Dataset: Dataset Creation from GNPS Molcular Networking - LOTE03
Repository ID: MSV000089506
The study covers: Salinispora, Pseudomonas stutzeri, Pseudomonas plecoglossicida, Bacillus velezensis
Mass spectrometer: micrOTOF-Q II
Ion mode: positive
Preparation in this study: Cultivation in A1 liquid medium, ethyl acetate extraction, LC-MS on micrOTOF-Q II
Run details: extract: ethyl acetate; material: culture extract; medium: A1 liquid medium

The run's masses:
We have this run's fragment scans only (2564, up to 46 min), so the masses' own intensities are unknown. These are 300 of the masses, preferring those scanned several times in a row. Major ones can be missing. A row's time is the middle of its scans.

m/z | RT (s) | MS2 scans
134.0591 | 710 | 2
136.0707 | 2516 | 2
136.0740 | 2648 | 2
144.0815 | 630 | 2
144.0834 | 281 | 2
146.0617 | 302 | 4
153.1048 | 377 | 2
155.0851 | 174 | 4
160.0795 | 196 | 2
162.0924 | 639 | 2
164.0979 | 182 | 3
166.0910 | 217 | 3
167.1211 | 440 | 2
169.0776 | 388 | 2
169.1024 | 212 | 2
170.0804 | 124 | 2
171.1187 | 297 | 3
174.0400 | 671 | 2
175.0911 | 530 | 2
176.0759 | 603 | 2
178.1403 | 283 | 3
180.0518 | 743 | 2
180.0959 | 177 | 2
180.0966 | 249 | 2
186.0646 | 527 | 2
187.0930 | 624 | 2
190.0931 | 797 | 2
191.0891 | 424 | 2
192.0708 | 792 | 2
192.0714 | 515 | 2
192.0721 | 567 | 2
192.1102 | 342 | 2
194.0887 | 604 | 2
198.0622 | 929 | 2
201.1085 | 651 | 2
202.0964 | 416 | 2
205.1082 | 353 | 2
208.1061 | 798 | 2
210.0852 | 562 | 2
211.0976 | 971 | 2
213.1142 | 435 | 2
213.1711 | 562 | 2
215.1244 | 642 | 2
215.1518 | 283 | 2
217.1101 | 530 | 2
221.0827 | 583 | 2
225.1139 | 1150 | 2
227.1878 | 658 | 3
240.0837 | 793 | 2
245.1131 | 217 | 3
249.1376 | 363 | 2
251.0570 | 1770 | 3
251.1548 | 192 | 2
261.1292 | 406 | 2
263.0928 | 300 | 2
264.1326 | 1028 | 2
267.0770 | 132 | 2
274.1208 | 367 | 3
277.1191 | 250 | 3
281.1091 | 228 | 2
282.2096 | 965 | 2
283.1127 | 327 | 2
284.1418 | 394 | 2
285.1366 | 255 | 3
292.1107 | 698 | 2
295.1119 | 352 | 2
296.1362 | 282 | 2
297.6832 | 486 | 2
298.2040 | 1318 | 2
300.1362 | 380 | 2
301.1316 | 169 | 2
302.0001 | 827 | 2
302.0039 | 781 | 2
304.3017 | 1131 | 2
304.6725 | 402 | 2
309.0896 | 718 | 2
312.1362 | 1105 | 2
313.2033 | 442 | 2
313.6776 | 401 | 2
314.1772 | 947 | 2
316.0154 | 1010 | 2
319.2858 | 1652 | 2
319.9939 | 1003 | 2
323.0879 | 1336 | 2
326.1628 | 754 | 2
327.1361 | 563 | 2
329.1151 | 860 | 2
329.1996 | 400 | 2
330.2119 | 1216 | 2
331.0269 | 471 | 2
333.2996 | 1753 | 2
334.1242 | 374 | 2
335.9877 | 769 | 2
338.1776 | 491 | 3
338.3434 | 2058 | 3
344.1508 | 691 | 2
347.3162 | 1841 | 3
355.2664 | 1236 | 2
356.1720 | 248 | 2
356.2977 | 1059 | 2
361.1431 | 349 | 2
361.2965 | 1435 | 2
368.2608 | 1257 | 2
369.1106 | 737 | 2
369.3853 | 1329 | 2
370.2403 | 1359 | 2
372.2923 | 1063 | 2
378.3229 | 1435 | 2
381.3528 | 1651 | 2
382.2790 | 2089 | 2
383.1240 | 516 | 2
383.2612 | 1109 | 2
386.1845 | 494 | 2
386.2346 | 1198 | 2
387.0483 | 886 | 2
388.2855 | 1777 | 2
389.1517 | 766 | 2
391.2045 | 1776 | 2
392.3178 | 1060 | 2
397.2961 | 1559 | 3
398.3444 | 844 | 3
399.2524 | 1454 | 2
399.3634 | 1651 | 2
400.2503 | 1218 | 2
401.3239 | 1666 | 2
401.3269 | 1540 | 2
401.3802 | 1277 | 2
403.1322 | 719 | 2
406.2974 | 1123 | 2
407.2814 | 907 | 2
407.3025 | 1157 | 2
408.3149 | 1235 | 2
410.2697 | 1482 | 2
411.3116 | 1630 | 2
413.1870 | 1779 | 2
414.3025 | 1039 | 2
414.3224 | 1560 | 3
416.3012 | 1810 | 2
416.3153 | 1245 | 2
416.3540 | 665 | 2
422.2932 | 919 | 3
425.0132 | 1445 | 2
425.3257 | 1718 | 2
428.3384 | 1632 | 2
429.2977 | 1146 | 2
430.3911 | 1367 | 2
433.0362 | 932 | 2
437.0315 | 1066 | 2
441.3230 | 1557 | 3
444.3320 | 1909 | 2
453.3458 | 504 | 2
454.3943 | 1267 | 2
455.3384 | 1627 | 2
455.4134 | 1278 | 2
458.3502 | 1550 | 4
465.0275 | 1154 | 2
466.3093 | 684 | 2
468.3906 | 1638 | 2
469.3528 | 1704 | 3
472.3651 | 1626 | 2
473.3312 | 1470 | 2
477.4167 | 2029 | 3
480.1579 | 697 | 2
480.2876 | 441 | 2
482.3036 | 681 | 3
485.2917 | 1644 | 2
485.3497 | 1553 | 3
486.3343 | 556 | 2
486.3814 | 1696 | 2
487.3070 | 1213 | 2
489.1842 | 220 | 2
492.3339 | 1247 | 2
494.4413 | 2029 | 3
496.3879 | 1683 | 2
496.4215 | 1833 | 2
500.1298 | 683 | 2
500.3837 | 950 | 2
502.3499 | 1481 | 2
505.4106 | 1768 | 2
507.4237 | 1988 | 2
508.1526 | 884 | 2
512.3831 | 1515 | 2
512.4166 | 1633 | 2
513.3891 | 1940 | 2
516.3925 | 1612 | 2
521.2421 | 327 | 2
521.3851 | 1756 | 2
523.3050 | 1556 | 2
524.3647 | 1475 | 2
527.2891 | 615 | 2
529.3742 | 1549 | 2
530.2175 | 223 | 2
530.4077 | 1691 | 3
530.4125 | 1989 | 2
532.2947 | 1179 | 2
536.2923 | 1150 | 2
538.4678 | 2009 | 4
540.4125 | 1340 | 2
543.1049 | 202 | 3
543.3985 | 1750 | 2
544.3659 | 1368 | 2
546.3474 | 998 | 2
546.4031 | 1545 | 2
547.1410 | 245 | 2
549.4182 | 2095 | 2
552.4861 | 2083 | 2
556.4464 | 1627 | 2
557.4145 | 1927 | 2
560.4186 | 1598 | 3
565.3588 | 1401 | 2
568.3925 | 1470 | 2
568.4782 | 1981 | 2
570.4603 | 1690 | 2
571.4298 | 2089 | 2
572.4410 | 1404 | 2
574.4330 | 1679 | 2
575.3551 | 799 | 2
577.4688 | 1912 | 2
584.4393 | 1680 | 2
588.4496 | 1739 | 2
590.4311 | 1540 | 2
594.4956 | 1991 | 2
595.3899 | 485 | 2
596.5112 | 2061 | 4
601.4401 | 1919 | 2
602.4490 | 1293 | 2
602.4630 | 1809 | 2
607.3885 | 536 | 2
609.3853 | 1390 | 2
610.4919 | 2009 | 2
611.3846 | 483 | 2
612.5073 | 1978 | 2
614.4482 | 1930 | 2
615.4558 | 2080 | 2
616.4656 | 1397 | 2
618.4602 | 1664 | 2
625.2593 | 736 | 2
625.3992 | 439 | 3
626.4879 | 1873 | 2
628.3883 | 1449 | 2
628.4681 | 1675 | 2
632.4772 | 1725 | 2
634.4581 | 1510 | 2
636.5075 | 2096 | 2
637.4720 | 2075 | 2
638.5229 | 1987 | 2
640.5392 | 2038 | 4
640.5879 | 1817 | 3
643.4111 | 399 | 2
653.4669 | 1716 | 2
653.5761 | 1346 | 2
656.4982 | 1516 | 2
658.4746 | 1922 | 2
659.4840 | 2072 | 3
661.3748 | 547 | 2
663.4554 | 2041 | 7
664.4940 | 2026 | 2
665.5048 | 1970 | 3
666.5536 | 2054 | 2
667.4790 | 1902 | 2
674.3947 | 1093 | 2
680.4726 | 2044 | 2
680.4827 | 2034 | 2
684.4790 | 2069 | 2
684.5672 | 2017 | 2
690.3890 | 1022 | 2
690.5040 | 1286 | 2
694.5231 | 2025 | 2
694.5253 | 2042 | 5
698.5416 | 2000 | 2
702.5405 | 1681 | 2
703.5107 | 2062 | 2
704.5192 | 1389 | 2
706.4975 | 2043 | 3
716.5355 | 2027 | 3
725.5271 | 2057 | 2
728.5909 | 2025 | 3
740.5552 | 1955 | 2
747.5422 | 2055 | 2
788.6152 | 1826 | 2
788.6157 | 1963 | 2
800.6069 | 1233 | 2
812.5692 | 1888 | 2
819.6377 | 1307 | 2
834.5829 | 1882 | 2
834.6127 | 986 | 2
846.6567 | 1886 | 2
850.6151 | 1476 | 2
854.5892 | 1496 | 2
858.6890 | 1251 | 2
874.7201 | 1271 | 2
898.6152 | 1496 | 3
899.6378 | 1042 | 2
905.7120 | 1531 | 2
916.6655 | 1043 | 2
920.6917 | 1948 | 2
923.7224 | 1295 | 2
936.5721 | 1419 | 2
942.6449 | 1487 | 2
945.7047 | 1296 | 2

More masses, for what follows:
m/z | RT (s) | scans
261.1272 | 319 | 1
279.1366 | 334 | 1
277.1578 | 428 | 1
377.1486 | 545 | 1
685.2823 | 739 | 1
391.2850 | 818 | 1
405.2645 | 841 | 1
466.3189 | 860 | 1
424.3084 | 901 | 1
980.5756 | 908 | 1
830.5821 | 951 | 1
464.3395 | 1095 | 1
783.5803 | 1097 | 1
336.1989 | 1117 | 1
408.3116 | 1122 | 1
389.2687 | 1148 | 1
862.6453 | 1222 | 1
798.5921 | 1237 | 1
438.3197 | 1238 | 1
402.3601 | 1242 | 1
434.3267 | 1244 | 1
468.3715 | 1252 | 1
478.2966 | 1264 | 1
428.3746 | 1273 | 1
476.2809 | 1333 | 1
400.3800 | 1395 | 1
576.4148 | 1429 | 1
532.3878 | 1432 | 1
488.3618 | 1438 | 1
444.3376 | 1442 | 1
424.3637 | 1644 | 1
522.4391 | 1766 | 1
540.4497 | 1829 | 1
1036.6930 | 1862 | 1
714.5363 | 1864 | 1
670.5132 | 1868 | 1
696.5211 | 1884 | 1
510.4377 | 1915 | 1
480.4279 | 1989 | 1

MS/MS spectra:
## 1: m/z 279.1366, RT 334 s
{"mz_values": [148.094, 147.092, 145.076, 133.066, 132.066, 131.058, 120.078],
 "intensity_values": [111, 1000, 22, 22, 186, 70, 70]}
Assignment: [M+H]+ of C14H18N2O4, probably alpha-ribazole, Cc1cc2ncn(C3OC(CO)C(O)C3O)c2cc1C. Likely class: Nucleoside and nucleotide analogues.
Candidates for C14H18N2O4 [M+H]+, with the chance of each:
- alpha-ribazole, Cc1cc2ncn(C3OC(CO)C(O)C3O)c2cc1C (0.81)
- none of these (0.19)
Peak formulas, by exact mass:
- 132.066: C5H10NO3+
- 147.092: C9H11N2+ (*n1cnc2cc(C)c(C)cc21)

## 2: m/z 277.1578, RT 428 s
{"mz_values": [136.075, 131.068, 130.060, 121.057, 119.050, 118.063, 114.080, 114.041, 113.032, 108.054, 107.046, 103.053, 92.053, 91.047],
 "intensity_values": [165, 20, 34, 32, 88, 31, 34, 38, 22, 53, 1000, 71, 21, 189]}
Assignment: Likely Cyclo(Tyr-Leu), CC(C)CC1NC(=O)C(Cc2ccc(O)cc2)NC1=O or a close isomer (C15H20N2O3, [M+H]+).
Candidates for C15H20N2O3 [M+H]+, with the chance of each:
- Cyclo(Tyr-Leu), CC(C)CC1NC(=O)C(Cc2ccc(O)cc2)NC1=O (0.28)
- CCC(C)C1NC(=O)C(Cc2ccc(O)cc2)NC1=O (0.14)
- none of these (0.58)
Peak formulas, by exact mass:
- 103.053: C8H7+
- 107.046: C2H7N2O3+
- 119.050: C8H7O+
- 136.075: C8H10NO+

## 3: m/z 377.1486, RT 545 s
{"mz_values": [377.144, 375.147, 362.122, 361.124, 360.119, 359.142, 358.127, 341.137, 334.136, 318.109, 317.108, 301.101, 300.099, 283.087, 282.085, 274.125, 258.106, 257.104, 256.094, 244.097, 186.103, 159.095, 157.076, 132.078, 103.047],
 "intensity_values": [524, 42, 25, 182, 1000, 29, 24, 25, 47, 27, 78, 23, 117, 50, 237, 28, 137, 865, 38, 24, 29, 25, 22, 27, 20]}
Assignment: [M+H]+ of C17H20N4O6, probably Riboflavin, Cc1cc2nc3c(=O)[nH]c(=O)nc-3n(CC(O)C(O)C(O)CO)c2cc1C.
Candidates for C17H20N4O6 [M+H]+, with the chance of each:
- Riboflavin, Cc1cc2nc3c(=O)[nH]c(=O)nc-3n(CC(O)C(O)C(O)CO)c2cc1C (0.75)
- Cc1cc(CC(O)C(O)C(O)CO)c2nc3[nH]c(=O)[nH]c(=O)c3nc2c1C (0.05)
- none of these (0.20)
Peak formulas, by exact mass:
- 300.099: C15H14N3O4+
- 360.119: C17H18N3O6+
- 377.144: precursor

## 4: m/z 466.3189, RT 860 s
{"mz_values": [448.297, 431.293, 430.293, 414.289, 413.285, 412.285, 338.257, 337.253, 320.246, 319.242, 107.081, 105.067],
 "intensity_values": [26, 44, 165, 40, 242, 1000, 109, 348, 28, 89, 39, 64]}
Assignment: Tentative: glycocholic acid (C26H43NO6, [M+H]+), CC(CCC(=O)NCC(=O)O)C1CCC2C3C(O)CC4CC(O)CCC4(C)C3CC(O)C12C, or a close isomer.
Peak formulas, by exact mass:
- 319.242: C24H31+
- 337.253: C24H33O+
- 412.285: C26H38NO3+
- 430.293: C26H40NO4+

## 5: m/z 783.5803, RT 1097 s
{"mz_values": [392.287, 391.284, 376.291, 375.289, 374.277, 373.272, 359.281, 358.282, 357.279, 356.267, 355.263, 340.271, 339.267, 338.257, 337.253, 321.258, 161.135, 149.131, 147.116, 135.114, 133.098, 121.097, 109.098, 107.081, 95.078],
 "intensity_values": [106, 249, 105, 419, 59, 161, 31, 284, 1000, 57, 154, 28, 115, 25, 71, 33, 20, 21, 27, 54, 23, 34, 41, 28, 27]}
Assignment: Tentatively CC(CCC(=O)O)C1CCC2C3C(O)CC4CC(OC(=O)CCC(C)C5CCC6C7C(O)CC8CC(O)CCC8(C)C7CC(O)C56C)CCC4(C)C3CCC12C or a related isomer (C48H78O8, [M+H]+).
Candidates for C48H78O8 [M+H]+, with the chance of each:
- CC(CCC(=O)O)C1CCC2C3C(O)CC4CC(OC(=O)CCC(C)C5CCC6C7C(O)CC8CC(O)CCC8(C)C7CC(O)C56C)CCC4(C)C3CCC12C (0.20)
- CC(CCC(=O)OC1CCC2(C)C(C1)CC(O)C1C2CC(O)C2(C)C(C(C)CCC(=O)O)CCC12)C1CCC2C3CCC4CC(O)CCC4(C)C3CC(O)C12C (0.10)
- CC(CCC(=O)OC1CCC2(C)C(C1)CC(O)C1C2CC(O)C2(C)C(C(C)CCC(=O)O)CCC12)C1CCC2C3C(O)CC4CC(O)CCC4(C)C3CCC12C (0.07)
- none of these (0.63)
Peak formulas, by exact mass:
- 337.253: C24H33O+
- 339.267: C24H35O+
- 355.263: C24H35O2+
- 357.279: C24H37O2+
- 373.272: C24H37O3+
- 375.289: C24H39O3+
- 391.284: C24H39O4+

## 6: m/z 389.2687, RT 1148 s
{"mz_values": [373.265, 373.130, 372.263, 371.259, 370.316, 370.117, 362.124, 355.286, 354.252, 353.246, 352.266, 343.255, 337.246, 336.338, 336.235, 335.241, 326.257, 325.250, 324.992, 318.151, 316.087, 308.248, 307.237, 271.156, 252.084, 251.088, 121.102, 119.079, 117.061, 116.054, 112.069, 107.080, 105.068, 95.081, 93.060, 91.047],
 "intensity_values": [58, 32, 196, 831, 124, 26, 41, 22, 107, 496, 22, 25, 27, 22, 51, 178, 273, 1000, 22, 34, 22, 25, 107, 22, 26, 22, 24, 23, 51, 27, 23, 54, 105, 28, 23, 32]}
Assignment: Tentatively 3,12-Diketocholanic acid, CC(CCC(=O)O)C1CCC2C3CCC4CC(=O)CCC4(C)C3CC(=O)C12C (C24H36O4, [M+H]+). Likely class: Steroids and steroid derivatives. This scan alone may not settle the call.
Candidates for C24H36O4 [M+H]+, with the chance of each:
- 3,12-Diketocholanic acid, CC(CCC(=O)O)C1CCC2C3CCC4CC(=O)CCC4(C)C3CC(=O)C12C (0.62)
- 3,7-Diketocholanic acid, CC(CCC(=O)O)C1CCC2C3C(=O)CC4CC(=O)CCC4(C)C3CCC12C (0.04)
- none of these (0.34)
Peak formulas, by exact mass:
- 325.250: C23H33O+
- 353.246: C24H33O2+
- 371.259: C24H35O3+

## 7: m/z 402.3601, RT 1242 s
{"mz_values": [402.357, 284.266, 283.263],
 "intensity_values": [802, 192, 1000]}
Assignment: Likely 2-hexadecanoyloxyethyl-bis(2-hydroxyethyl)-methylazanium, CCCCCCCCCCCCCCCC(=O)OCC[N+](C)(CCO)CCO or a close isomer (C23H48NO4, [M]+).
Peak formulas, by exact mass:
- 283.263: C18H35O2+
- 402.357: precursor

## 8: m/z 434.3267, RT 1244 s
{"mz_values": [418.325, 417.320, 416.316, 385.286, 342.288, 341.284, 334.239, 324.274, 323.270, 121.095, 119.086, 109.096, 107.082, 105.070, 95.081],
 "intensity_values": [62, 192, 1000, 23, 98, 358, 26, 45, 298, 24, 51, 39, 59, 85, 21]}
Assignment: [M+H]+ of C26H43NO4: Glycolithocholic acid, CC(CCC(=O)NCC(=O)O)C1CCC2C3CCC4CC(O)CCC4(C)C3CCC12C, or an isomer much like it. Likely class: Steroids and steroid derivatives.
Candidates for C26H43NO4 [M+H]+, with the chance of each:
- Glycolithocholic acid, CC(CCC(=O)NCC(=O)O)C1CCC2C3CCC4CC(O)CCC4(C)C3CCC12C (0.44)
- none of these (0.56)
Peak formulas, by exact mass:
- 105.070: C8H9+
- 119.086: C9H11+
- 341.284: C24H37O+
- 416.316: C26H42NO3+

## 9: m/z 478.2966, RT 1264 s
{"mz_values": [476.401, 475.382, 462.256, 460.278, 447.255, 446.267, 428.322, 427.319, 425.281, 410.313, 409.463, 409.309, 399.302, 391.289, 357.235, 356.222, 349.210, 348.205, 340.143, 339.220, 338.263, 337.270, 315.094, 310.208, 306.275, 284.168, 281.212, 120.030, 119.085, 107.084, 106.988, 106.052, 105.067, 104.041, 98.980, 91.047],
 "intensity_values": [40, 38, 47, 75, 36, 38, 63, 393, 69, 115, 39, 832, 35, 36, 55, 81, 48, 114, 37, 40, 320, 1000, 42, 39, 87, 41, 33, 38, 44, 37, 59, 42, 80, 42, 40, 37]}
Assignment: [M+H]+ of LPE 18:2, C23H44NO7P (rule-based lipid annotation). Double-bond position and branching are not determined.
Peak formulas, by exact mass:
- 119.085: C9H11+

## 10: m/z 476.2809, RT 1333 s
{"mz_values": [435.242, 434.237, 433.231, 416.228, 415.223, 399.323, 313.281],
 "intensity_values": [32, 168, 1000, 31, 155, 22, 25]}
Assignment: A weak lead: LPE 16:0, C21H44NO7P, [M+Na]+.
Peak formulas, by exact mass:
- 415.223: C19H37NaO6P+
- 433.231: C19H39NaO7P+

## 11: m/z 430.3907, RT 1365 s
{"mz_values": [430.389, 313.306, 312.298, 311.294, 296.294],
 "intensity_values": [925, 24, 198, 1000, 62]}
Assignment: Tentatively bis(2-hydroxyethyl)-methyl-(2-octadecanoyloxyethyl)azanium, CCCCCCCCCCCCCCCCCC(=O)OCC[N+](C)(CCO)CCO or a related isomer (C25H52NO4, [M]+).
Peak formulas, by exact mass:
- 296.294: C19H38NO+
- 311.294: C20H39O2+
- 430.389: precursor

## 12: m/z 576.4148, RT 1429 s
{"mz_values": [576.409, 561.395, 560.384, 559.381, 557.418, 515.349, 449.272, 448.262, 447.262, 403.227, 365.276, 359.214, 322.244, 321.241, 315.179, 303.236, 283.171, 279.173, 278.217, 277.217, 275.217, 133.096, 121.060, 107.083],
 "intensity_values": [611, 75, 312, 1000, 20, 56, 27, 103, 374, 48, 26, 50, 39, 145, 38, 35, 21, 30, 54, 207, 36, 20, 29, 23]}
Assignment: Tentatively Anapoe-X-114, CC(C)(C)CC(C)(C)c1ccc(OCCOCCOCCOCCOCCOCCOCCOCCO)cc1 (C30H54O9, [M+NH4]+).
Candidates for C30H54O9 [M+NH4]+, with the chance of each:
- Anapoe-X-114, CC(C)(C)CC(C)(C)c1ccc(OCCOCCOCCOCCOCCOCCOCCOCCO)cc1 (0.62)
- none of these (0.38)
Peak formulas, by exact mass:
- 277.217: C18H29O2+
- 447.262: C22H39O9+
- 559.381: C30H55O9+
- 576.409: precursor

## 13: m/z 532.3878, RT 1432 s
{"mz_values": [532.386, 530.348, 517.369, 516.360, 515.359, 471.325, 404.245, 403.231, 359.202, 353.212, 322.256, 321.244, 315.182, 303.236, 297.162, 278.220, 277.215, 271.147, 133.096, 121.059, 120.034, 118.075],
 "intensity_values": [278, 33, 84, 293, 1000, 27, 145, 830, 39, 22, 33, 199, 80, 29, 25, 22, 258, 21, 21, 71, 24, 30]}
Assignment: Tentatively CC(C)(C)CC(C)(C)c1ccc(OCCOCCOCCOCCOCCOCCOCCO)cc1 (C28H50O8, [M+NH4]+).
Candidates for C28H50O8 [M+NH4]+, with the chance of each:
- CC(C)(C)CC(C)(C)c1ccc(OCCOCCOCCOCCOCCOCCOCCO)cc1 (0.61)
- CCCCCC(C)(C)c1ccc(OCCOCCOCCOCCOCCOCCOCCO)cc1 (0.03)
- none of these (0.36)
Peak formulas, by exact mass:
- 277.215: C18H29O2+
- 315.182: C16H27O6+
- 403.231: C20H35O8+
- 515.359: C28H51O8+
- 532.386: precursor

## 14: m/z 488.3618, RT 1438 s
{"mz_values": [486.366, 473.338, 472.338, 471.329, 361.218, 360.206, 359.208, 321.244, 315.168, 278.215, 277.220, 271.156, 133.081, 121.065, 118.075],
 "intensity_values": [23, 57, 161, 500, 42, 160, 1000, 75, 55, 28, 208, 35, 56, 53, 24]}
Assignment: [M+NH4]+ of C26H46O7, probably CC(C)(C)CC(C)(C)c1ccc(OCCOCCOCCOCCOCCOCCO)cc1.
Candidates for C26H46O7 [M+NH4]+, with the chance of each:
- CC(C)(C)CC(C)(C)c1ccc(OCCOCCOCCOCCOCCOCCO)cc1 (0.72)
- none of these (0.28)
Peak formulas, by exact mass:
- 121.065: C8H9O+
- 359.208: C18H31O7+ (*c1ccc(OCCOCCOCCOCCOCCOCCO)cc1)
- 471.329: C26H47O7+

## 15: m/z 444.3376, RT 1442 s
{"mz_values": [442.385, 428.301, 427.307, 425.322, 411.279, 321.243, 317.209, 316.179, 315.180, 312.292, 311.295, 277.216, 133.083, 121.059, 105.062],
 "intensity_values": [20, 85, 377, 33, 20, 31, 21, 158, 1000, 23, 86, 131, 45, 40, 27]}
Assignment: [M+NH4]+ of C24H42O6, probably CC(C)(C)CC(C)(C)c1ccc(OCCOCCOCCOCCOCCO)cc1.
Candidates for C24H42O6 [M+NH4]+, with the chance of each:
- CC(C)(C)CC(C)(C)c1ccc(OCCOCCOCCOCCOCCO)cc1 (0.70)
- CCCCCC(C)(C)c1ccc(OCCOCCOCCOCCOCCO)cc1 (0.03)
- none of these (0.27)
Peak formulas, by exact mass:
- 311.295: C20H39O2+
- 315.180: C16H27O6+ (*c1ccc(OCCOCCOCCOCCOCCO)cc1)
- 316.179: C15H26NO6+
- 427.307: C24H43O6+
- 428.301: C23H42NO6+

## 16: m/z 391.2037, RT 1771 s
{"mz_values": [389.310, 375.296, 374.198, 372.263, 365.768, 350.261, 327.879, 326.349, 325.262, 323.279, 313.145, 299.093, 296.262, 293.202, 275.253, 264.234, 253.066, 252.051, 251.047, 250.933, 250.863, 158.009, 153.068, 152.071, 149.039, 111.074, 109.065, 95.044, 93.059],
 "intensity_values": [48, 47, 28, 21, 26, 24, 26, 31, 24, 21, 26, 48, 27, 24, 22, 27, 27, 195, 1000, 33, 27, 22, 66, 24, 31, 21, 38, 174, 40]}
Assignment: Tentatively Isodecyl diphenyl phosphate, CC(C)CCCCCCCOP(=O)(Oc1ccccc1)Oc1ccccc1 or a related isomer (C22H31O4P, [M+H]+). This scan alone may not settle the call.
Candidates for C22H31O4P [M+H]+, with the chance of each:
- Isodecyl diphenyl phosphate, CC(C)CCCCCCCOP(=O)(Oc1ccccc1)Oc1ccccc1 (0.31)
- decyl diphenyl phosphate, CCCCCCCCCCOP(=O)(Oc1ccccc1)Oc1ccccc1 (0.04)
- 3,7-dimethyloctyl diphenyl phosphate, CC(C)CCCC(C)CCOP(=O)(Oc1ccccc1)Oc1ccccc1 (0.03)
- none of these (0.62)
Peak formulas, by exact mass:
- 153.068: C5H14O3P+
- 251.047: C12H12O4P+

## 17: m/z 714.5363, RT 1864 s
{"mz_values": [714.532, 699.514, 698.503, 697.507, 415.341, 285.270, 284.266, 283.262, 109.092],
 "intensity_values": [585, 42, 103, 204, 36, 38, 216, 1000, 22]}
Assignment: Likely CCCCCCCCCCCCCCCC(=O)OCCOCCOCCOCCOCCOCCOCCOCCOCCOCCO or a close isomer (C36H72O12, [M+NH4]+).
Peak formulas, by exact mass:
- 283.262: C18H35O2+
- 697.507: C36H73O12+
- 698.503: C35H72NO12+
- 714.532: precursor

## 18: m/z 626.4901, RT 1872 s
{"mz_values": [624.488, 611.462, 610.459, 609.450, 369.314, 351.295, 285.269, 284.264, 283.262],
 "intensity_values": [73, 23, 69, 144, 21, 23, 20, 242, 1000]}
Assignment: Likely CCCCCCCCCCCCCCCC(=O)OCCOCCOCCOCCOCCOCCOCCOCCO or a close isomer (C32H64O10, [M+NH4]+).
Peak formulas, by exact mass:
- 283.262: C18H35O2+
- 610.459: C31H64NO10+

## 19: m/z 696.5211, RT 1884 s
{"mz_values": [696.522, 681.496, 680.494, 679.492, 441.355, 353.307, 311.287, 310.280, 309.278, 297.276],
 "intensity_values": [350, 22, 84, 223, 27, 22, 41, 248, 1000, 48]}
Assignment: Tentatively CCCCCCCCC=CCCCCCCCC(=O)OCCOCCOCCOCCOCCOCCOCCOCCOCCO or a related isomer (C36H70O11, [M+NH4]+). Likely class: Fatty Acyls.
Peak formulas, by exact mass:
- 309.278: C20H37O2+
- 696.522: precursor

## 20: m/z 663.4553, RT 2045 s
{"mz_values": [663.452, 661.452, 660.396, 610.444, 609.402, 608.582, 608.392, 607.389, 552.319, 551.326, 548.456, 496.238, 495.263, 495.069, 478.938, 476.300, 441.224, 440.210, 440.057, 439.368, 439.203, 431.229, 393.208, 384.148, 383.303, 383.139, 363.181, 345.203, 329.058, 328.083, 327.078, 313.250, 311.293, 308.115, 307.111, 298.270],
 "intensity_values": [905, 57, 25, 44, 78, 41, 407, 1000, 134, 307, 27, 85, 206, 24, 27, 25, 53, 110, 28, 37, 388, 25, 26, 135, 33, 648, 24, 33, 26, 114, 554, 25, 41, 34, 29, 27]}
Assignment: C42H63O4P, [M+H]+: Tris(2,4-di-tert-butylphenyl)phosphate or an isomer (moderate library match). CC(C)(C)c1ccc(OP(=O)(Oc2ccc(C(C)(C)C)cc2C(C)(C)C)Oc2ccc(C(C)(C)C)cc2C(C)(C)C)c(C(C)(C)C)c1.
Peak formulas, by exact mass:
- 383.139: C22H24O4P+
- 439.203: C26H32O4P+
- 495.263: C30H40O4P+
- 551.326: C34H48O4P+
- 607.389: C38H56O4P+
- 609.402: C38H58O4P+
- 663.452: precursor

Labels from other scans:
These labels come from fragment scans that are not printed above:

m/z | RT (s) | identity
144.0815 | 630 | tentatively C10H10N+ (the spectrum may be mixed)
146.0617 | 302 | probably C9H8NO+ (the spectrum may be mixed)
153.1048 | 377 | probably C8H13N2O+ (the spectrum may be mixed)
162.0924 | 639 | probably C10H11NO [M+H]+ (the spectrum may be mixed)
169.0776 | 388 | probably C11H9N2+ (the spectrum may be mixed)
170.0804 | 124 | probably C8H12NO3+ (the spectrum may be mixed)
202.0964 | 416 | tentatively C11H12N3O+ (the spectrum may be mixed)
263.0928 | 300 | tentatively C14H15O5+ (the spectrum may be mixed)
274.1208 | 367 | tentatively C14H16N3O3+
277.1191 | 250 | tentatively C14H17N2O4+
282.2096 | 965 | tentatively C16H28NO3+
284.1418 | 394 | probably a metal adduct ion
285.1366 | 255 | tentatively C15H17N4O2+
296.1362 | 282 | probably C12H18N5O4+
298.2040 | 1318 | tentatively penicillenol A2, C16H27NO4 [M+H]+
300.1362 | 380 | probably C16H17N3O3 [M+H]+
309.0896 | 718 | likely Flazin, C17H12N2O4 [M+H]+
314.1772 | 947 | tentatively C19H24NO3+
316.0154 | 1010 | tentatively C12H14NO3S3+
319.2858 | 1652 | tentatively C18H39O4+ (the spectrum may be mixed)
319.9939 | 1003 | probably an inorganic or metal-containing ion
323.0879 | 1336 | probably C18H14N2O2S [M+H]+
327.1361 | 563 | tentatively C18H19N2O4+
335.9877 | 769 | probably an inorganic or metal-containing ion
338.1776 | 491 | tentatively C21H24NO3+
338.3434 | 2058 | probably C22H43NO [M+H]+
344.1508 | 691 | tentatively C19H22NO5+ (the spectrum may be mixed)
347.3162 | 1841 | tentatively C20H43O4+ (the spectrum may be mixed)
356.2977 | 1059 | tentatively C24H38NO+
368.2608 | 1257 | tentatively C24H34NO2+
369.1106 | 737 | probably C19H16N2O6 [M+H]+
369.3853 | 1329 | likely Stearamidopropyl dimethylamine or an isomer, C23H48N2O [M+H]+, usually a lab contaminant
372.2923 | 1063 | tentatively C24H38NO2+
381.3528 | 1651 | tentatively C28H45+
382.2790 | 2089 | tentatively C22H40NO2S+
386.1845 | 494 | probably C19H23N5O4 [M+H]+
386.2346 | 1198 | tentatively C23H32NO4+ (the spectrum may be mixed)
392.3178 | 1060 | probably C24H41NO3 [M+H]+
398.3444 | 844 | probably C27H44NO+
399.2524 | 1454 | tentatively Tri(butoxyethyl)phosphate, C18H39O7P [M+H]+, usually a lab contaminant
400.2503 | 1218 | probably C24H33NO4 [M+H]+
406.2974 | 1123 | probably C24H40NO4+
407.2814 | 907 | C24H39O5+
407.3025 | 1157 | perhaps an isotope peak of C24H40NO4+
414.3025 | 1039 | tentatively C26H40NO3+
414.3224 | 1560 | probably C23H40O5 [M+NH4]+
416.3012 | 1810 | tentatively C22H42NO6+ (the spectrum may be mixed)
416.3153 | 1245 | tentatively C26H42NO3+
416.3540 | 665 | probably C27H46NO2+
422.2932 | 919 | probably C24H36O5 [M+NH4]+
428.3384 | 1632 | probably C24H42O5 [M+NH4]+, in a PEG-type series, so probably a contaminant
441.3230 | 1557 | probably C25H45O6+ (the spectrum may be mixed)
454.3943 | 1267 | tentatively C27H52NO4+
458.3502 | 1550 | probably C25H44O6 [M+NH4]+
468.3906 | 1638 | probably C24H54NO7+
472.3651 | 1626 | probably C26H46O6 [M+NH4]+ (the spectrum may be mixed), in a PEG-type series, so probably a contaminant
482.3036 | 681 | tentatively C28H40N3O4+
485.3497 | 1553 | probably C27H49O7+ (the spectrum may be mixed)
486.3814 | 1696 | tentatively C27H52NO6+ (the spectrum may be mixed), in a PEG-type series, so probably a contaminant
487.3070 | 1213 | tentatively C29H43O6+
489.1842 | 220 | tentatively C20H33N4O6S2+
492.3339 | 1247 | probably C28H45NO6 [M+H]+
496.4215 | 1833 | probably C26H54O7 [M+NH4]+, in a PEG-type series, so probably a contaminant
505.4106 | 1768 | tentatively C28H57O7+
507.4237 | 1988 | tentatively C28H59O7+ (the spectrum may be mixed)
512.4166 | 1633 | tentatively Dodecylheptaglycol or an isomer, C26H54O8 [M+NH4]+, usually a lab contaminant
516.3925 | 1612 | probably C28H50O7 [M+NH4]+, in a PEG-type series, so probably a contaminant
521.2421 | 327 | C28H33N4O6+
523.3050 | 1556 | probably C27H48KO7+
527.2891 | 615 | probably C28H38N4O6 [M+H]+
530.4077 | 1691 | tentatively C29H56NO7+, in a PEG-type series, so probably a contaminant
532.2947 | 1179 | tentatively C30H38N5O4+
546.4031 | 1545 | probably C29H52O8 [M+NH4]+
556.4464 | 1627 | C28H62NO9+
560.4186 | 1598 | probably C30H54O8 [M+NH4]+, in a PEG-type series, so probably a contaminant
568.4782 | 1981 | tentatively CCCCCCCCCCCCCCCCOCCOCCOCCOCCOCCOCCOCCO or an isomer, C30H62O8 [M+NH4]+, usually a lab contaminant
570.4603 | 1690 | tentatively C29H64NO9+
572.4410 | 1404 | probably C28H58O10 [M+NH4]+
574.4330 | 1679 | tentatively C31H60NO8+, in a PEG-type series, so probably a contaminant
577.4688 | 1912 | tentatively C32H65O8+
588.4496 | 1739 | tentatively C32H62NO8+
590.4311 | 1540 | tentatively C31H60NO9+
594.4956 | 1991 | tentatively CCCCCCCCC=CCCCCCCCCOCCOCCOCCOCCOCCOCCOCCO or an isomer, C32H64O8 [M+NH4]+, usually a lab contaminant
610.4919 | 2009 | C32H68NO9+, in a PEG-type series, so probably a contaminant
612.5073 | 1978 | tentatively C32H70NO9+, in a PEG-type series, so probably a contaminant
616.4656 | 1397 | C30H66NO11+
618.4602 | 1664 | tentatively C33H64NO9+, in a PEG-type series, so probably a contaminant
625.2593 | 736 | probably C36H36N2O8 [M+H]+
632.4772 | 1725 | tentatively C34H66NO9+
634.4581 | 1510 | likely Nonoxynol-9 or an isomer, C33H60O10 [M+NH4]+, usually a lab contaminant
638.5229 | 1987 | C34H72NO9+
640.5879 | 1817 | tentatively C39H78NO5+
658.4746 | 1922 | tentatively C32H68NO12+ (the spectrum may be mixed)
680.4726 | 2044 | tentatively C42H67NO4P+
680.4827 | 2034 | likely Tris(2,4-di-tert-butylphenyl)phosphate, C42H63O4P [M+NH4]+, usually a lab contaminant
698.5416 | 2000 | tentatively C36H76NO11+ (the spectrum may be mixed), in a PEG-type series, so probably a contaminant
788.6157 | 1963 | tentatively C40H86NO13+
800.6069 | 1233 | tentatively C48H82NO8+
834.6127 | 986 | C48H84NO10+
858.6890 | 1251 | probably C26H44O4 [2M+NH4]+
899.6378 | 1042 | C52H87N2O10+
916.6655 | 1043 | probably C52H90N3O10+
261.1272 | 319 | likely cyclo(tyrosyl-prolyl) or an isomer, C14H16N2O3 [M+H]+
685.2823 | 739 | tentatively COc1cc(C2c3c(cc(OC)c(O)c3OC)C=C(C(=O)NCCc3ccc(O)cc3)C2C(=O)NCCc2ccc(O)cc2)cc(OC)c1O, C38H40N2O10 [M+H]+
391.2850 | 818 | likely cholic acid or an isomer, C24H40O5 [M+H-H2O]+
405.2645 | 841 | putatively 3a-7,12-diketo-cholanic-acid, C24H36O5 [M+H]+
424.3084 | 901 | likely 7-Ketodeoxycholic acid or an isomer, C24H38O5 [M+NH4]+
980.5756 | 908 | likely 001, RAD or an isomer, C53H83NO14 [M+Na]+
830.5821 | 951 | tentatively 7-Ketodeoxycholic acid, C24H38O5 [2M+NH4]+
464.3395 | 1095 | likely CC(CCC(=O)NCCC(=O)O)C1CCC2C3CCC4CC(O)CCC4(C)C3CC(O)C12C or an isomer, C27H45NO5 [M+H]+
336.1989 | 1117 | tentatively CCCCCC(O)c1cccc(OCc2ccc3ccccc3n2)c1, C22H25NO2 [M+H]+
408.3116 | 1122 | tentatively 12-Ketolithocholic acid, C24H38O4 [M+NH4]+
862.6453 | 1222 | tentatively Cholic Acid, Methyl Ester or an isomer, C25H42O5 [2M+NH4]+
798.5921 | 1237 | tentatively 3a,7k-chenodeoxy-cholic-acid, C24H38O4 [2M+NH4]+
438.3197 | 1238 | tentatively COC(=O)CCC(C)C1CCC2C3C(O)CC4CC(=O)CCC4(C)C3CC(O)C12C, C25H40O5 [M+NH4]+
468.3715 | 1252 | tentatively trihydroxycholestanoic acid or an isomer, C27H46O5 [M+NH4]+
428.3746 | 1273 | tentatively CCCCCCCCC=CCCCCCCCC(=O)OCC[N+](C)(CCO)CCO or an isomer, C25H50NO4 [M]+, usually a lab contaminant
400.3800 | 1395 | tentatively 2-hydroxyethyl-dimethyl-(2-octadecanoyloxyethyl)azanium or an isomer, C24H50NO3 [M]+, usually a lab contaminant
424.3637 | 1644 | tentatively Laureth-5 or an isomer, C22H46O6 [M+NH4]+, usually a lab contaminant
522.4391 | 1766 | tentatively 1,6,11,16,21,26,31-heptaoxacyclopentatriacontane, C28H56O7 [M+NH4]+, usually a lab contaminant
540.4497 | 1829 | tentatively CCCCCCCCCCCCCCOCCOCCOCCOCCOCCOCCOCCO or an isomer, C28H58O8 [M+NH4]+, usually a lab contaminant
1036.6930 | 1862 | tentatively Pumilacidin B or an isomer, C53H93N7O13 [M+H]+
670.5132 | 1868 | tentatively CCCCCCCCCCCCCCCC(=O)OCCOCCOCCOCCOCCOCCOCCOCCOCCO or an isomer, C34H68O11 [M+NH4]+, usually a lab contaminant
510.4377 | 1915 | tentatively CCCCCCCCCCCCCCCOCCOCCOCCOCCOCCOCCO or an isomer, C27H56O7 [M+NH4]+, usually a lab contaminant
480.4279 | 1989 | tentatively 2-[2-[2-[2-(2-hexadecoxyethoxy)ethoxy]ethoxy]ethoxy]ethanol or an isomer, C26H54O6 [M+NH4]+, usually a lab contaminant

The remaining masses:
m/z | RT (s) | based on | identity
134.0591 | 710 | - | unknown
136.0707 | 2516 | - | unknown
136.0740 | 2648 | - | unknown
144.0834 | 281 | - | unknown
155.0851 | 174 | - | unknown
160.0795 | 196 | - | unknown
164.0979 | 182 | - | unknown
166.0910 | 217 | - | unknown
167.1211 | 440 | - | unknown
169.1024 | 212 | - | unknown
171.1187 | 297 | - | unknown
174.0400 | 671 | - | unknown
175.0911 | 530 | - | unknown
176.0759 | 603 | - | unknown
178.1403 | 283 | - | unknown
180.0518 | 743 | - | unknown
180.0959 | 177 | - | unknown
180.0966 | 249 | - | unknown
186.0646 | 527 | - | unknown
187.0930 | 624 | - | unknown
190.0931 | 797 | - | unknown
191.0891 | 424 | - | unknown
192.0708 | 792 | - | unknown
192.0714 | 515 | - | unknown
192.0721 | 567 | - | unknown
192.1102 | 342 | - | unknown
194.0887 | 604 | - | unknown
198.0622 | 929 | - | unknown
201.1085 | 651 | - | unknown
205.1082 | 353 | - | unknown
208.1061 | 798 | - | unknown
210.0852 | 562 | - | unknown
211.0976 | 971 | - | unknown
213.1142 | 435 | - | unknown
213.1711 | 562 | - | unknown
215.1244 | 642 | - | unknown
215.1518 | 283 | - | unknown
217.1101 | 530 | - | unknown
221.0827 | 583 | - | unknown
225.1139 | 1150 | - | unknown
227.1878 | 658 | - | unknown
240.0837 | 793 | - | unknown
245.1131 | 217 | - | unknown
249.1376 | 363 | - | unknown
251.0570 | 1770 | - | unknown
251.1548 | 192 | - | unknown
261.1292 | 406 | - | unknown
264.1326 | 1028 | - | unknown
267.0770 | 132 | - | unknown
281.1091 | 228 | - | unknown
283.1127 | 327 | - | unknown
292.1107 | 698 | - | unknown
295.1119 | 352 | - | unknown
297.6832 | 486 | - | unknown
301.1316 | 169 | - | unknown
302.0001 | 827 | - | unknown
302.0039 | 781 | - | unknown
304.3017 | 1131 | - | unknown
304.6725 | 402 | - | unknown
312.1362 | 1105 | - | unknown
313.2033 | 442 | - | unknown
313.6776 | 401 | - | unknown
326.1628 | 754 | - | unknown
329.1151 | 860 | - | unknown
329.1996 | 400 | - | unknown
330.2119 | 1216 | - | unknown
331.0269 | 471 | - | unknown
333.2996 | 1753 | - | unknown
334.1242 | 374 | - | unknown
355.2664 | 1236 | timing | probably [M+H-2H2O]+ of the molecule that gives 798.5921 (tentatively 3a,7k-chenodeoxy-cholic-acid)
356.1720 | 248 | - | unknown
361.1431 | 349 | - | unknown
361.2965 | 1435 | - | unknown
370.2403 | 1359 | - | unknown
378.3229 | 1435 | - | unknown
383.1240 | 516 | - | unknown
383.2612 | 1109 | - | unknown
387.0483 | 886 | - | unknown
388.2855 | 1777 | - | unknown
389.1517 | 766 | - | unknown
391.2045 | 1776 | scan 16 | tentatively Isodecyl diphenyl phosphate or an isomer, C22H31O4P [M+H]+, usually a lab contaminant
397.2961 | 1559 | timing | probably [M+H]+ of the molecule that gives 414.3224 (C23H40O5)
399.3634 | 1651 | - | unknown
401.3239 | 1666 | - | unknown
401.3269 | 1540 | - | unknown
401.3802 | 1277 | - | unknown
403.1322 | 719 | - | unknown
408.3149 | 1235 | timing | probably [M+NH4]+ of the molecule that gives 798.5921 (tentatively 3a,7k-chenodeoxy-cholic-acid)
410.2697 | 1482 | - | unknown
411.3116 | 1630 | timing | probably [M+H]+ of the molecule that gives 428.3384 (C24H42O5), in a PEG-type series, so probably a contaminant
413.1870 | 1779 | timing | probably [M+Na]+ of the molecule that gives 391.2045 (tentatively Isodecyl diphenyl phosphate or an isomer), usually a lab contaminant
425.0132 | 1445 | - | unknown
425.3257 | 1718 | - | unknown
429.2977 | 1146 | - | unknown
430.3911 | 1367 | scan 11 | tentatively bis(2-hydroxyethyl)-methyl-(2-octadecanoyloxyethyl)azanium or an isomer, C25H52NO4 [M]+, usually a lab contaminant
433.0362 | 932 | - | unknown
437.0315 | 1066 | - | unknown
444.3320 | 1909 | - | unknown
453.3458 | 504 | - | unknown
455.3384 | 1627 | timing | probably [M+H]+ of the molecule that gives 472.3651 (C26H46O6), in a PEG-type series, so probably a contaminant
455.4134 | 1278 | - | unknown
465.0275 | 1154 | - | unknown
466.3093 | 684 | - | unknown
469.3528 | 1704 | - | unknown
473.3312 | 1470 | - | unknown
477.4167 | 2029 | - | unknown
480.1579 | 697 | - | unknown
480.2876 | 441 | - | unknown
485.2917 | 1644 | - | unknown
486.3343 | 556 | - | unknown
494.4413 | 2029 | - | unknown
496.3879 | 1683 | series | probably an ethoxylated polymer, one of a series 44.026 Da apart in neutral mass
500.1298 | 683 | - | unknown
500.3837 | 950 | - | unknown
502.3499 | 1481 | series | probably an ethoxylated polymer, one of a series 44.026 Da apart in neutral mass
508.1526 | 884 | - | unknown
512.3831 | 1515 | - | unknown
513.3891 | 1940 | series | probably an ethoxylated polymer, one of a series 44.026 Da apart in neutral mass
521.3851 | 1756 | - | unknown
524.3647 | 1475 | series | probably an ethoxylated polymer, one of a series 44.026 Da apart in neutral mass
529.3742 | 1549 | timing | probably [M+H]+ of the molecule that gives 546.4031 (C29H52O8)
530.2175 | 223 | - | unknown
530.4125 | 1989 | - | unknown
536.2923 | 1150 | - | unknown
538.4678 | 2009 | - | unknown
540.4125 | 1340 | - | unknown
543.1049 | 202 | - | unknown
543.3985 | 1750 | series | probably an ethoxylated polymer, one of a series 44.026 Da apart in neutral mass
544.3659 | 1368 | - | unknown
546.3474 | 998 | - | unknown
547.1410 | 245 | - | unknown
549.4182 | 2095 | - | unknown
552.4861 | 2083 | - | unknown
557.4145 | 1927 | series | probably an ethoxylated polymer, one of a series 44.026 Da apart in neutral mass
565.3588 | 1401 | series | probably an ethoxylated polymer, one of a series 44.026 Da apart in neutral mass
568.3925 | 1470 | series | probably an ethoxylated polymer, one of a series 44.026 Da apart in neutral mass
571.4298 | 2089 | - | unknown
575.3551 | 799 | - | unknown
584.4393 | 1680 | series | probably an ethoxylated polymer, one of a series 44.026 Da apart in neutral mass
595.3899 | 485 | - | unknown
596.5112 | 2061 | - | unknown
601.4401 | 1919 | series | probably an ethoxylated polymer, one of a series 44.026 Da apart in neutral mass
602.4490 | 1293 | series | probably an ethoxylated polymer, one of a series 44.026 Da apart in neutral mass
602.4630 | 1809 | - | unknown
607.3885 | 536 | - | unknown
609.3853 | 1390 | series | probably an ethoxylated polymer, one of a series 44.026 Da apart in neutral mass
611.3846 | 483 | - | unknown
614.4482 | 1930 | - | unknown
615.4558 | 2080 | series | probably an ethoxylated polymer, one of a series 44.026 Da apart in neutral mass
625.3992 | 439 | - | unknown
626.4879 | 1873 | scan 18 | likely CCCCCCCCCCCCCCCC(=O)OCCOCCOCCOCCOCCOCCOCCOCCO or an isomer, C32H64O10 [M+NH4]+, usually a lab contaminant
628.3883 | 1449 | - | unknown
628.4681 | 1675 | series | probably an ethoxylated polymer, one of a series 44.026 Da apart in neutral mass
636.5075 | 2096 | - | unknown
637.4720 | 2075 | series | probably an ethoxylated polymer, one of a series 44.026 Da apart in neutral mass
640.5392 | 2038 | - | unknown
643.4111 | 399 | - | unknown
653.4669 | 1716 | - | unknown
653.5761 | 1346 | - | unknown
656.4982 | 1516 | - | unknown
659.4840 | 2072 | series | probably an ethoxylated polymer, one of a series 44.026 Da apart in neutral mass
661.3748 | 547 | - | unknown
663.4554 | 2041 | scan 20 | tentatively Tris(2,4-di-tert-butylphenyl)phosphate or an isomer, C42H63O4P [M+H]+, usually a lab contaminant
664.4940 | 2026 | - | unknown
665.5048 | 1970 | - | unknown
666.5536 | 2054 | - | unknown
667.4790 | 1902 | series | probably an ethoxylated polymer, one of a series 44.026 Da apart in neutral mass
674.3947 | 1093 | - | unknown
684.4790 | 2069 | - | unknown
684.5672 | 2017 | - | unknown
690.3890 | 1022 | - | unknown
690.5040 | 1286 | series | probably an ethoxylated polymer, one of a series 44.026 Da apart in neutral mass
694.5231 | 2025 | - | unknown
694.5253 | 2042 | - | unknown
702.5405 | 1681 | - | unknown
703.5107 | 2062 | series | probably an ethoxylated polymer, one of a series 44.026 Da apart in neutral mass
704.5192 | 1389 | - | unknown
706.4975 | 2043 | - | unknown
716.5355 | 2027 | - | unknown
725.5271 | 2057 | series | probably an ethoxylated polymer, one of a series 44.026 Da apart in neutral mass
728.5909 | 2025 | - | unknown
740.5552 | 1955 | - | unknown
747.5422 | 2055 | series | probably an ethoxylated polymer, one of a series 44.026 Da apart in neutral mass
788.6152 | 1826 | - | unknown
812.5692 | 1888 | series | probably an ethoxylated polymer, one of a series 44.026 Da apart in neutral mass
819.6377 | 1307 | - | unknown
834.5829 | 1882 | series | probably an ethoxylated polymer, one of a series 44.026 Da apart in neutral mass
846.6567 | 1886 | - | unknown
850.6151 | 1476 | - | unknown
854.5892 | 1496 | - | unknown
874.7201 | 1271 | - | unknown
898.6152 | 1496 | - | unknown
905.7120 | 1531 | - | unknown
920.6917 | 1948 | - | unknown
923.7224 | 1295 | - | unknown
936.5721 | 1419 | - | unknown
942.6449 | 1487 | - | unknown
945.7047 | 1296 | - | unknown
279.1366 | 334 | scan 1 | likely alpha-ribazole, C14H18N2O4 [M+H]+
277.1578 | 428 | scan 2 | likely Cyclo(Tyr-Leu) or an isomer, C15H20N2O3 [M+H]+
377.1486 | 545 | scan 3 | likely Riboflavin, C17H20N4O6 [M+H]+
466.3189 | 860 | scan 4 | tentatively glycocholic acid or an isomer, C26H43NO6 [M+H]+
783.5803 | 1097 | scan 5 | tentatively CC(CCC(=O)O)C1CCC2C3C(O)CC4CC(OC(=O)CCC(C)C5CCC6C7C(O)CC8CC(O)CCC8(C)C7CC(O)C56C)CCC4(C)C3CCC12C or an isomer, C48H78O8 [M+H]+
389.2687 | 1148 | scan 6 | tentatively 3,12-Diketocholanic acid, C24H36O4 [M+H]+
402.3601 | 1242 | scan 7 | likely 2-hexadecanoyloxyethyl-bis(2-hydroxyethyl)-methylazanium or an isomer, C23H48NO4 [M]+, usually a lab contaminant
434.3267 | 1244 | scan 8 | Glycolithocholic acid or an isomer, C26H43NO4 [M+H]+
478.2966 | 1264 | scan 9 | LPE 18:2, C23H44NO7P [M+H]+
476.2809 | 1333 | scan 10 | tentatively LPE 16:0, C21H44NO7P [M+Na]+
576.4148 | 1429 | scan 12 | tentatively Anapoe-X-114, C30H54O9 [M+NH4]+, usually a lab contaminant
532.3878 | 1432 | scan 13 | tentatively CC(C)(C)CC(C)(C)c1ccc(OCCOCCOCCOCCOCCOCCOCCO)cc1, C28H50O8 [M+NH4]+, usually a lab contaminant
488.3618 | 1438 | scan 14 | likely CC(C)(C)CC(C)(C)c1ccc(OCCOCCOCCOCCOCCOCCO)cc1, C26H46O7 [M+NH4]+, usually a lab contaminant
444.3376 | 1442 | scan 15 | likely CC(C)(C)CC(C)(C)c1ccc(OCCOCCOCCOCCOCCO)cc1, C24H42O6 [M+NH4]+, usually a lab contaminant
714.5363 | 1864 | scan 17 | likely CCCCCCCCCCCCCCCC(=O)OCCOCCOCCOCCOCCOCCOCCOCCOCCOCCO or an isomer, C36H72O12 [M+NH4]+, usually a lab contaminant
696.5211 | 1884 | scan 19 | tentatively CCCCCCCCC=CCCCCCCCC(=O)OCCOCCOCCOCCOCCOCCOCCOCCOCCO or an isomer, C36H70O11 [M+NH4]+, usually a lab contaminant

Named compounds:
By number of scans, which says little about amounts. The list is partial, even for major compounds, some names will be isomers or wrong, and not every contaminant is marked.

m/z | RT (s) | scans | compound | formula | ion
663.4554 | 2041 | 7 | tentatively Tris(2,4-di-tert-butylphenyl)phosphate or an isomer, usually a lab contaminant | C42H63O4P | [M+H]+
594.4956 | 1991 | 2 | tentatively CCCCCCCCC=CCCCCCCCCOCCOCCOCCOCCOCCOCCOCCO or an isomer, usually a lab contaminant | C32H64O8 | [M+NH4]+
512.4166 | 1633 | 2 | tentatively Dodecylheptaglycol or an isomer, usually a lab contaminant | C26H54O8 | [M+NH4]+
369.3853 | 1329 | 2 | likely Stearamidopropyl dimethylamine or an isomer, usually a lab contaminant | C23H48N2O | [M+H]+
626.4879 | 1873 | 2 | likely CCCCCCCCCCCCCCCC(=O)OCCOCCOCCOCCOCCOCCOCCOCCO or an isomer, usually a lab contaminant | C32H64O10 | [M+NH4]+
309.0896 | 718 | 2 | likely Flazin | C17H12N2O4 | [M+H]+
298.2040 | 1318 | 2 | tentatively penicillenol A2 | C16H27NO4 | [M+H]+
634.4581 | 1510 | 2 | likely Nonoxynol-9 or an isomer, usually a lab contaminant | C33H60O10 | [M+NH4]+
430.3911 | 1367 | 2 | tentatively bis(2-hydroxyethyl)-methyl-(2-octadecanoyloxyethyl)azanium or an isomer, usually a lab contaminant | C25H52NO4 | [M]+
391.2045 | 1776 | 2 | tentatively Isodecyl diphenyl phosphate or an isomer, usually a lab contaminant | C22H31O4P | [M+H]+
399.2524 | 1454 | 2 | tentatively Tri(butoxyethyl)phosphate, usually a lab contaminant | C18H39O7P | [M+H]+
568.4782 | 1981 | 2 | tentatively CCCCCCCCCCCCCCCCOCCOCCOCCOCCOCCOCCOCCO or an isomer, usually a lab contaminant | C30H62O8 | [M+NH4]+
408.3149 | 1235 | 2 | tentatively 3a,7k-chenodeoxy-cholic-acid | C24H38O4 | probably [M+NH4]+
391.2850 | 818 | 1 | likely cholic acid or an isomer | C24H40O5 | [M+H-H2O]+
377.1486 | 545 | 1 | likely Riboflavin | C17H20N4O6 | [M+H]+
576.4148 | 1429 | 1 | tentatively Anapoe-X-114, usually a lab contaminant | C30H54O9 | [M+NH4]+
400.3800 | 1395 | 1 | tentatively 2-hydroxyethyl-dimethyl-(2-octadecanoyloxyethyl)azanium or an isomer, usually a lab contaminant | C24H50NO3 | [M]+
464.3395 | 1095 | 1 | likely CC(CCC(=O)NCCC(=O)O)C1CCC2C3CCC4CC(O)CCC4(C)C3CC(O)C12C or an isomer | C27H45NO5 | [M+H]+
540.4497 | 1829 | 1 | tentatively CCCCCCCCCCCCCCOCCOCCOCCOCCOCCOCCOCCO or an isomer, usually a lab contaminant | C28H58O8 | [M+NH4]+
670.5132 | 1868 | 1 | tentatively CCCCCCCCCCCCCCCC(=O)OCCOCCOCCOCCOCCOCCOCCOCCOCCO or an isomer, usually a lab contaminant | C34H68O11 | [M+NH4]+
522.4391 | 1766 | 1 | tentatively 1,6,11,16,21,26,31-heptaoxacyclopentatriacontane, usually a lab contaminant | C28H56O7 | [M+NH4]+
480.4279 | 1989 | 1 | tentatively 2-[2-[2-[2-(2-hexadecoxyethoxy)ethoxy]ethoxy]ethoxy]ethanol or an isomer, usually a lab contaminant | C26H54O6 | [M+NH4]+
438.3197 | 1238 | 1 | tentatively COC(=O)CCC(C)C1CCC2C3C(O)CC4CC(=O)CCC4(C)C3CC(O)C12C | C25H40O5 | [M+NH4]+
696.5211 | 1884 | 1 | tentatively CCCCCCCCC=CCCCCCCCC(=O)OCCOCCOCCOCCOCCOCCOCCOCCOCCO or an isomer, usually a lab contaminant | C36H70O11 | [M+NH4]+
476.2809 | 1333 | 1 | tentatively LPE 16:0 | C21H44NO7P | [M+Na]+
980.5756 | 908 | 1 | likely 001, RAD or an isomer | C53H83NO14 | [M+Na]+
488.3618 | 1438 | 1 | likely CC(C)(C)CC(C)(C)c1ccc(OCCOCCOCCOCCOCCOCCO)cc1, usually a lab contaminant | C26H46O7 | [M+NH4]+
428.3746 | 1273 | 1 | tentatively CCCCCCCCC=CCCCCCCCC(=O)OCC[N+](C)(CCO)CCO or an isomer, usually a lab contaminant | C25H50NO4 | [M]+
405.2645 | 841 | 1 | putatively 3a-7,12-diketo-cholanic-acid | C24H36O5 | [M+H]+
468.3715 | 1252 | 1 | tentatively trihydroxycholestanoic acid or an isomer | C27H46O5 | [M+NH4]+
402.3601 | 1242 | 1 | likely 2-hexadecanoyloxyethyl-bis(2-hydroxyethyl)-methylazanium or an isomer, usually a lab contaminant | C23H48NO4 | [M]+
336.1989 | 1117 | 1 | tentatively CCCCCC(O)c1cccc(OCc2ccc3ccccc3n2)c1 | C22H25NO2 | [M+H]+
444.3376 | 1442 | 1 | likely CC(C)(C)CC(C)(C)c1ccc(OCCOCCOCCOCCOCCO)cc1, usually a lab contaminant | C24H42O6 | [M+NH4]+
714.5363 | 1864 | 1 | likely CCCCCCCCCCCCCCCC(=O)OCCOCCOCCOCCOCCOCCOCCOCCOCCOCCO or an isomer, usually a lab contaminant | C36H72O12 | [M+NH4]+
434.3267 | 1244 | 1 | Glycolithocholic acid or an isomer | C26H43NO4 | [M+H]+
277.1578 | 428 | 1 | likely Cyclo(Tyr-Leu) or an isomer | C15H20N2O3 | [M+H]+
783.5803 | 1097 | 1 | tentatively CC(CCC(=O)O)C1CCC2C3C(O)CC4CC(OC(=O)CCC(C)C5CCC6C7C(O)CC8CC(O)CCC8(C)C7CC(O)C56C)CCC4(C)C3CCC12C or an isomer | C48H78O8 | [M+H]+
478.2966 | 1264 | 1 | LPE 18:2 | C23H44NO7P | [M+H]+
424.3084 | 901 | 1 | likely 7-Ketodeoxycholic acid or an isomer | C24H38O5 | [M+NH4]+
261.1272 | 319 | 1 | likely cyclo(tyrosyl-prolyl) or an isomer | C14H16N2O3 | [M+H]+
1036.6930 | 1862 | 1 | tentatively Pumilacidin B or an isomer | C53H93N7O13 | [M+H]+
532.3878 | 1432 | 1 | tentatively CC(C)(C)CC(C)(C)c1ccc(OCCOCCOCCOCCOCCOCCOCCO)cc1, usually a lab contaminant | C28H50O8 | [M+NH4]+
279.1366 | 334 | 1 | likely alpha-ribazole | C14H18N2O4 | [M+H]+
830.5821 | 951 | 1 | tentatively 7-Ketodeoxycholic acid | C24H38O5 | [2M+NH4]+
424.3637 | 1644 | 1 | tentatively Laureth-5 or an isomer, usually a lab contaminant | C22H46O6 | [M+NH4]+
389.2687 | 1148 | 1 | tentatively 3,12-Diketocholanic acid | C24H36O4 | [M+H]+
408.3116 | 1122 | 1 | tentatively 12-Ketolithocholic acid | C24H38O4 | [M+NH4]+
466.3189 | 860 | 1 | tentatively glycocholic acid or an isomer | C26H43NO6 | [M+H]+
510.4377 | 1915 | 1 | tentatively CCCCCCCCCCCCCCCOCCOCCOCCOCCOCCOCCO or an isomer, usually a lab contaminant | C27H56O7 | [M+NH4]+
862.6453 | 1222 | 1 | tentatively Cholic Acid, Methyl Ester or an isomer | C25H42O5 | [2M+NH4]+
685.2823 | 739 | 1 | tentatively COc1cc(C2c3c(cc(OC)c(O)c3OC)C=C(C(=O)NCCc3ccc(O)cc3)C2C(=O)NCCc2ccc(O)cc2)cc(OC)c1O | C38H40N2O10 | [M+H]+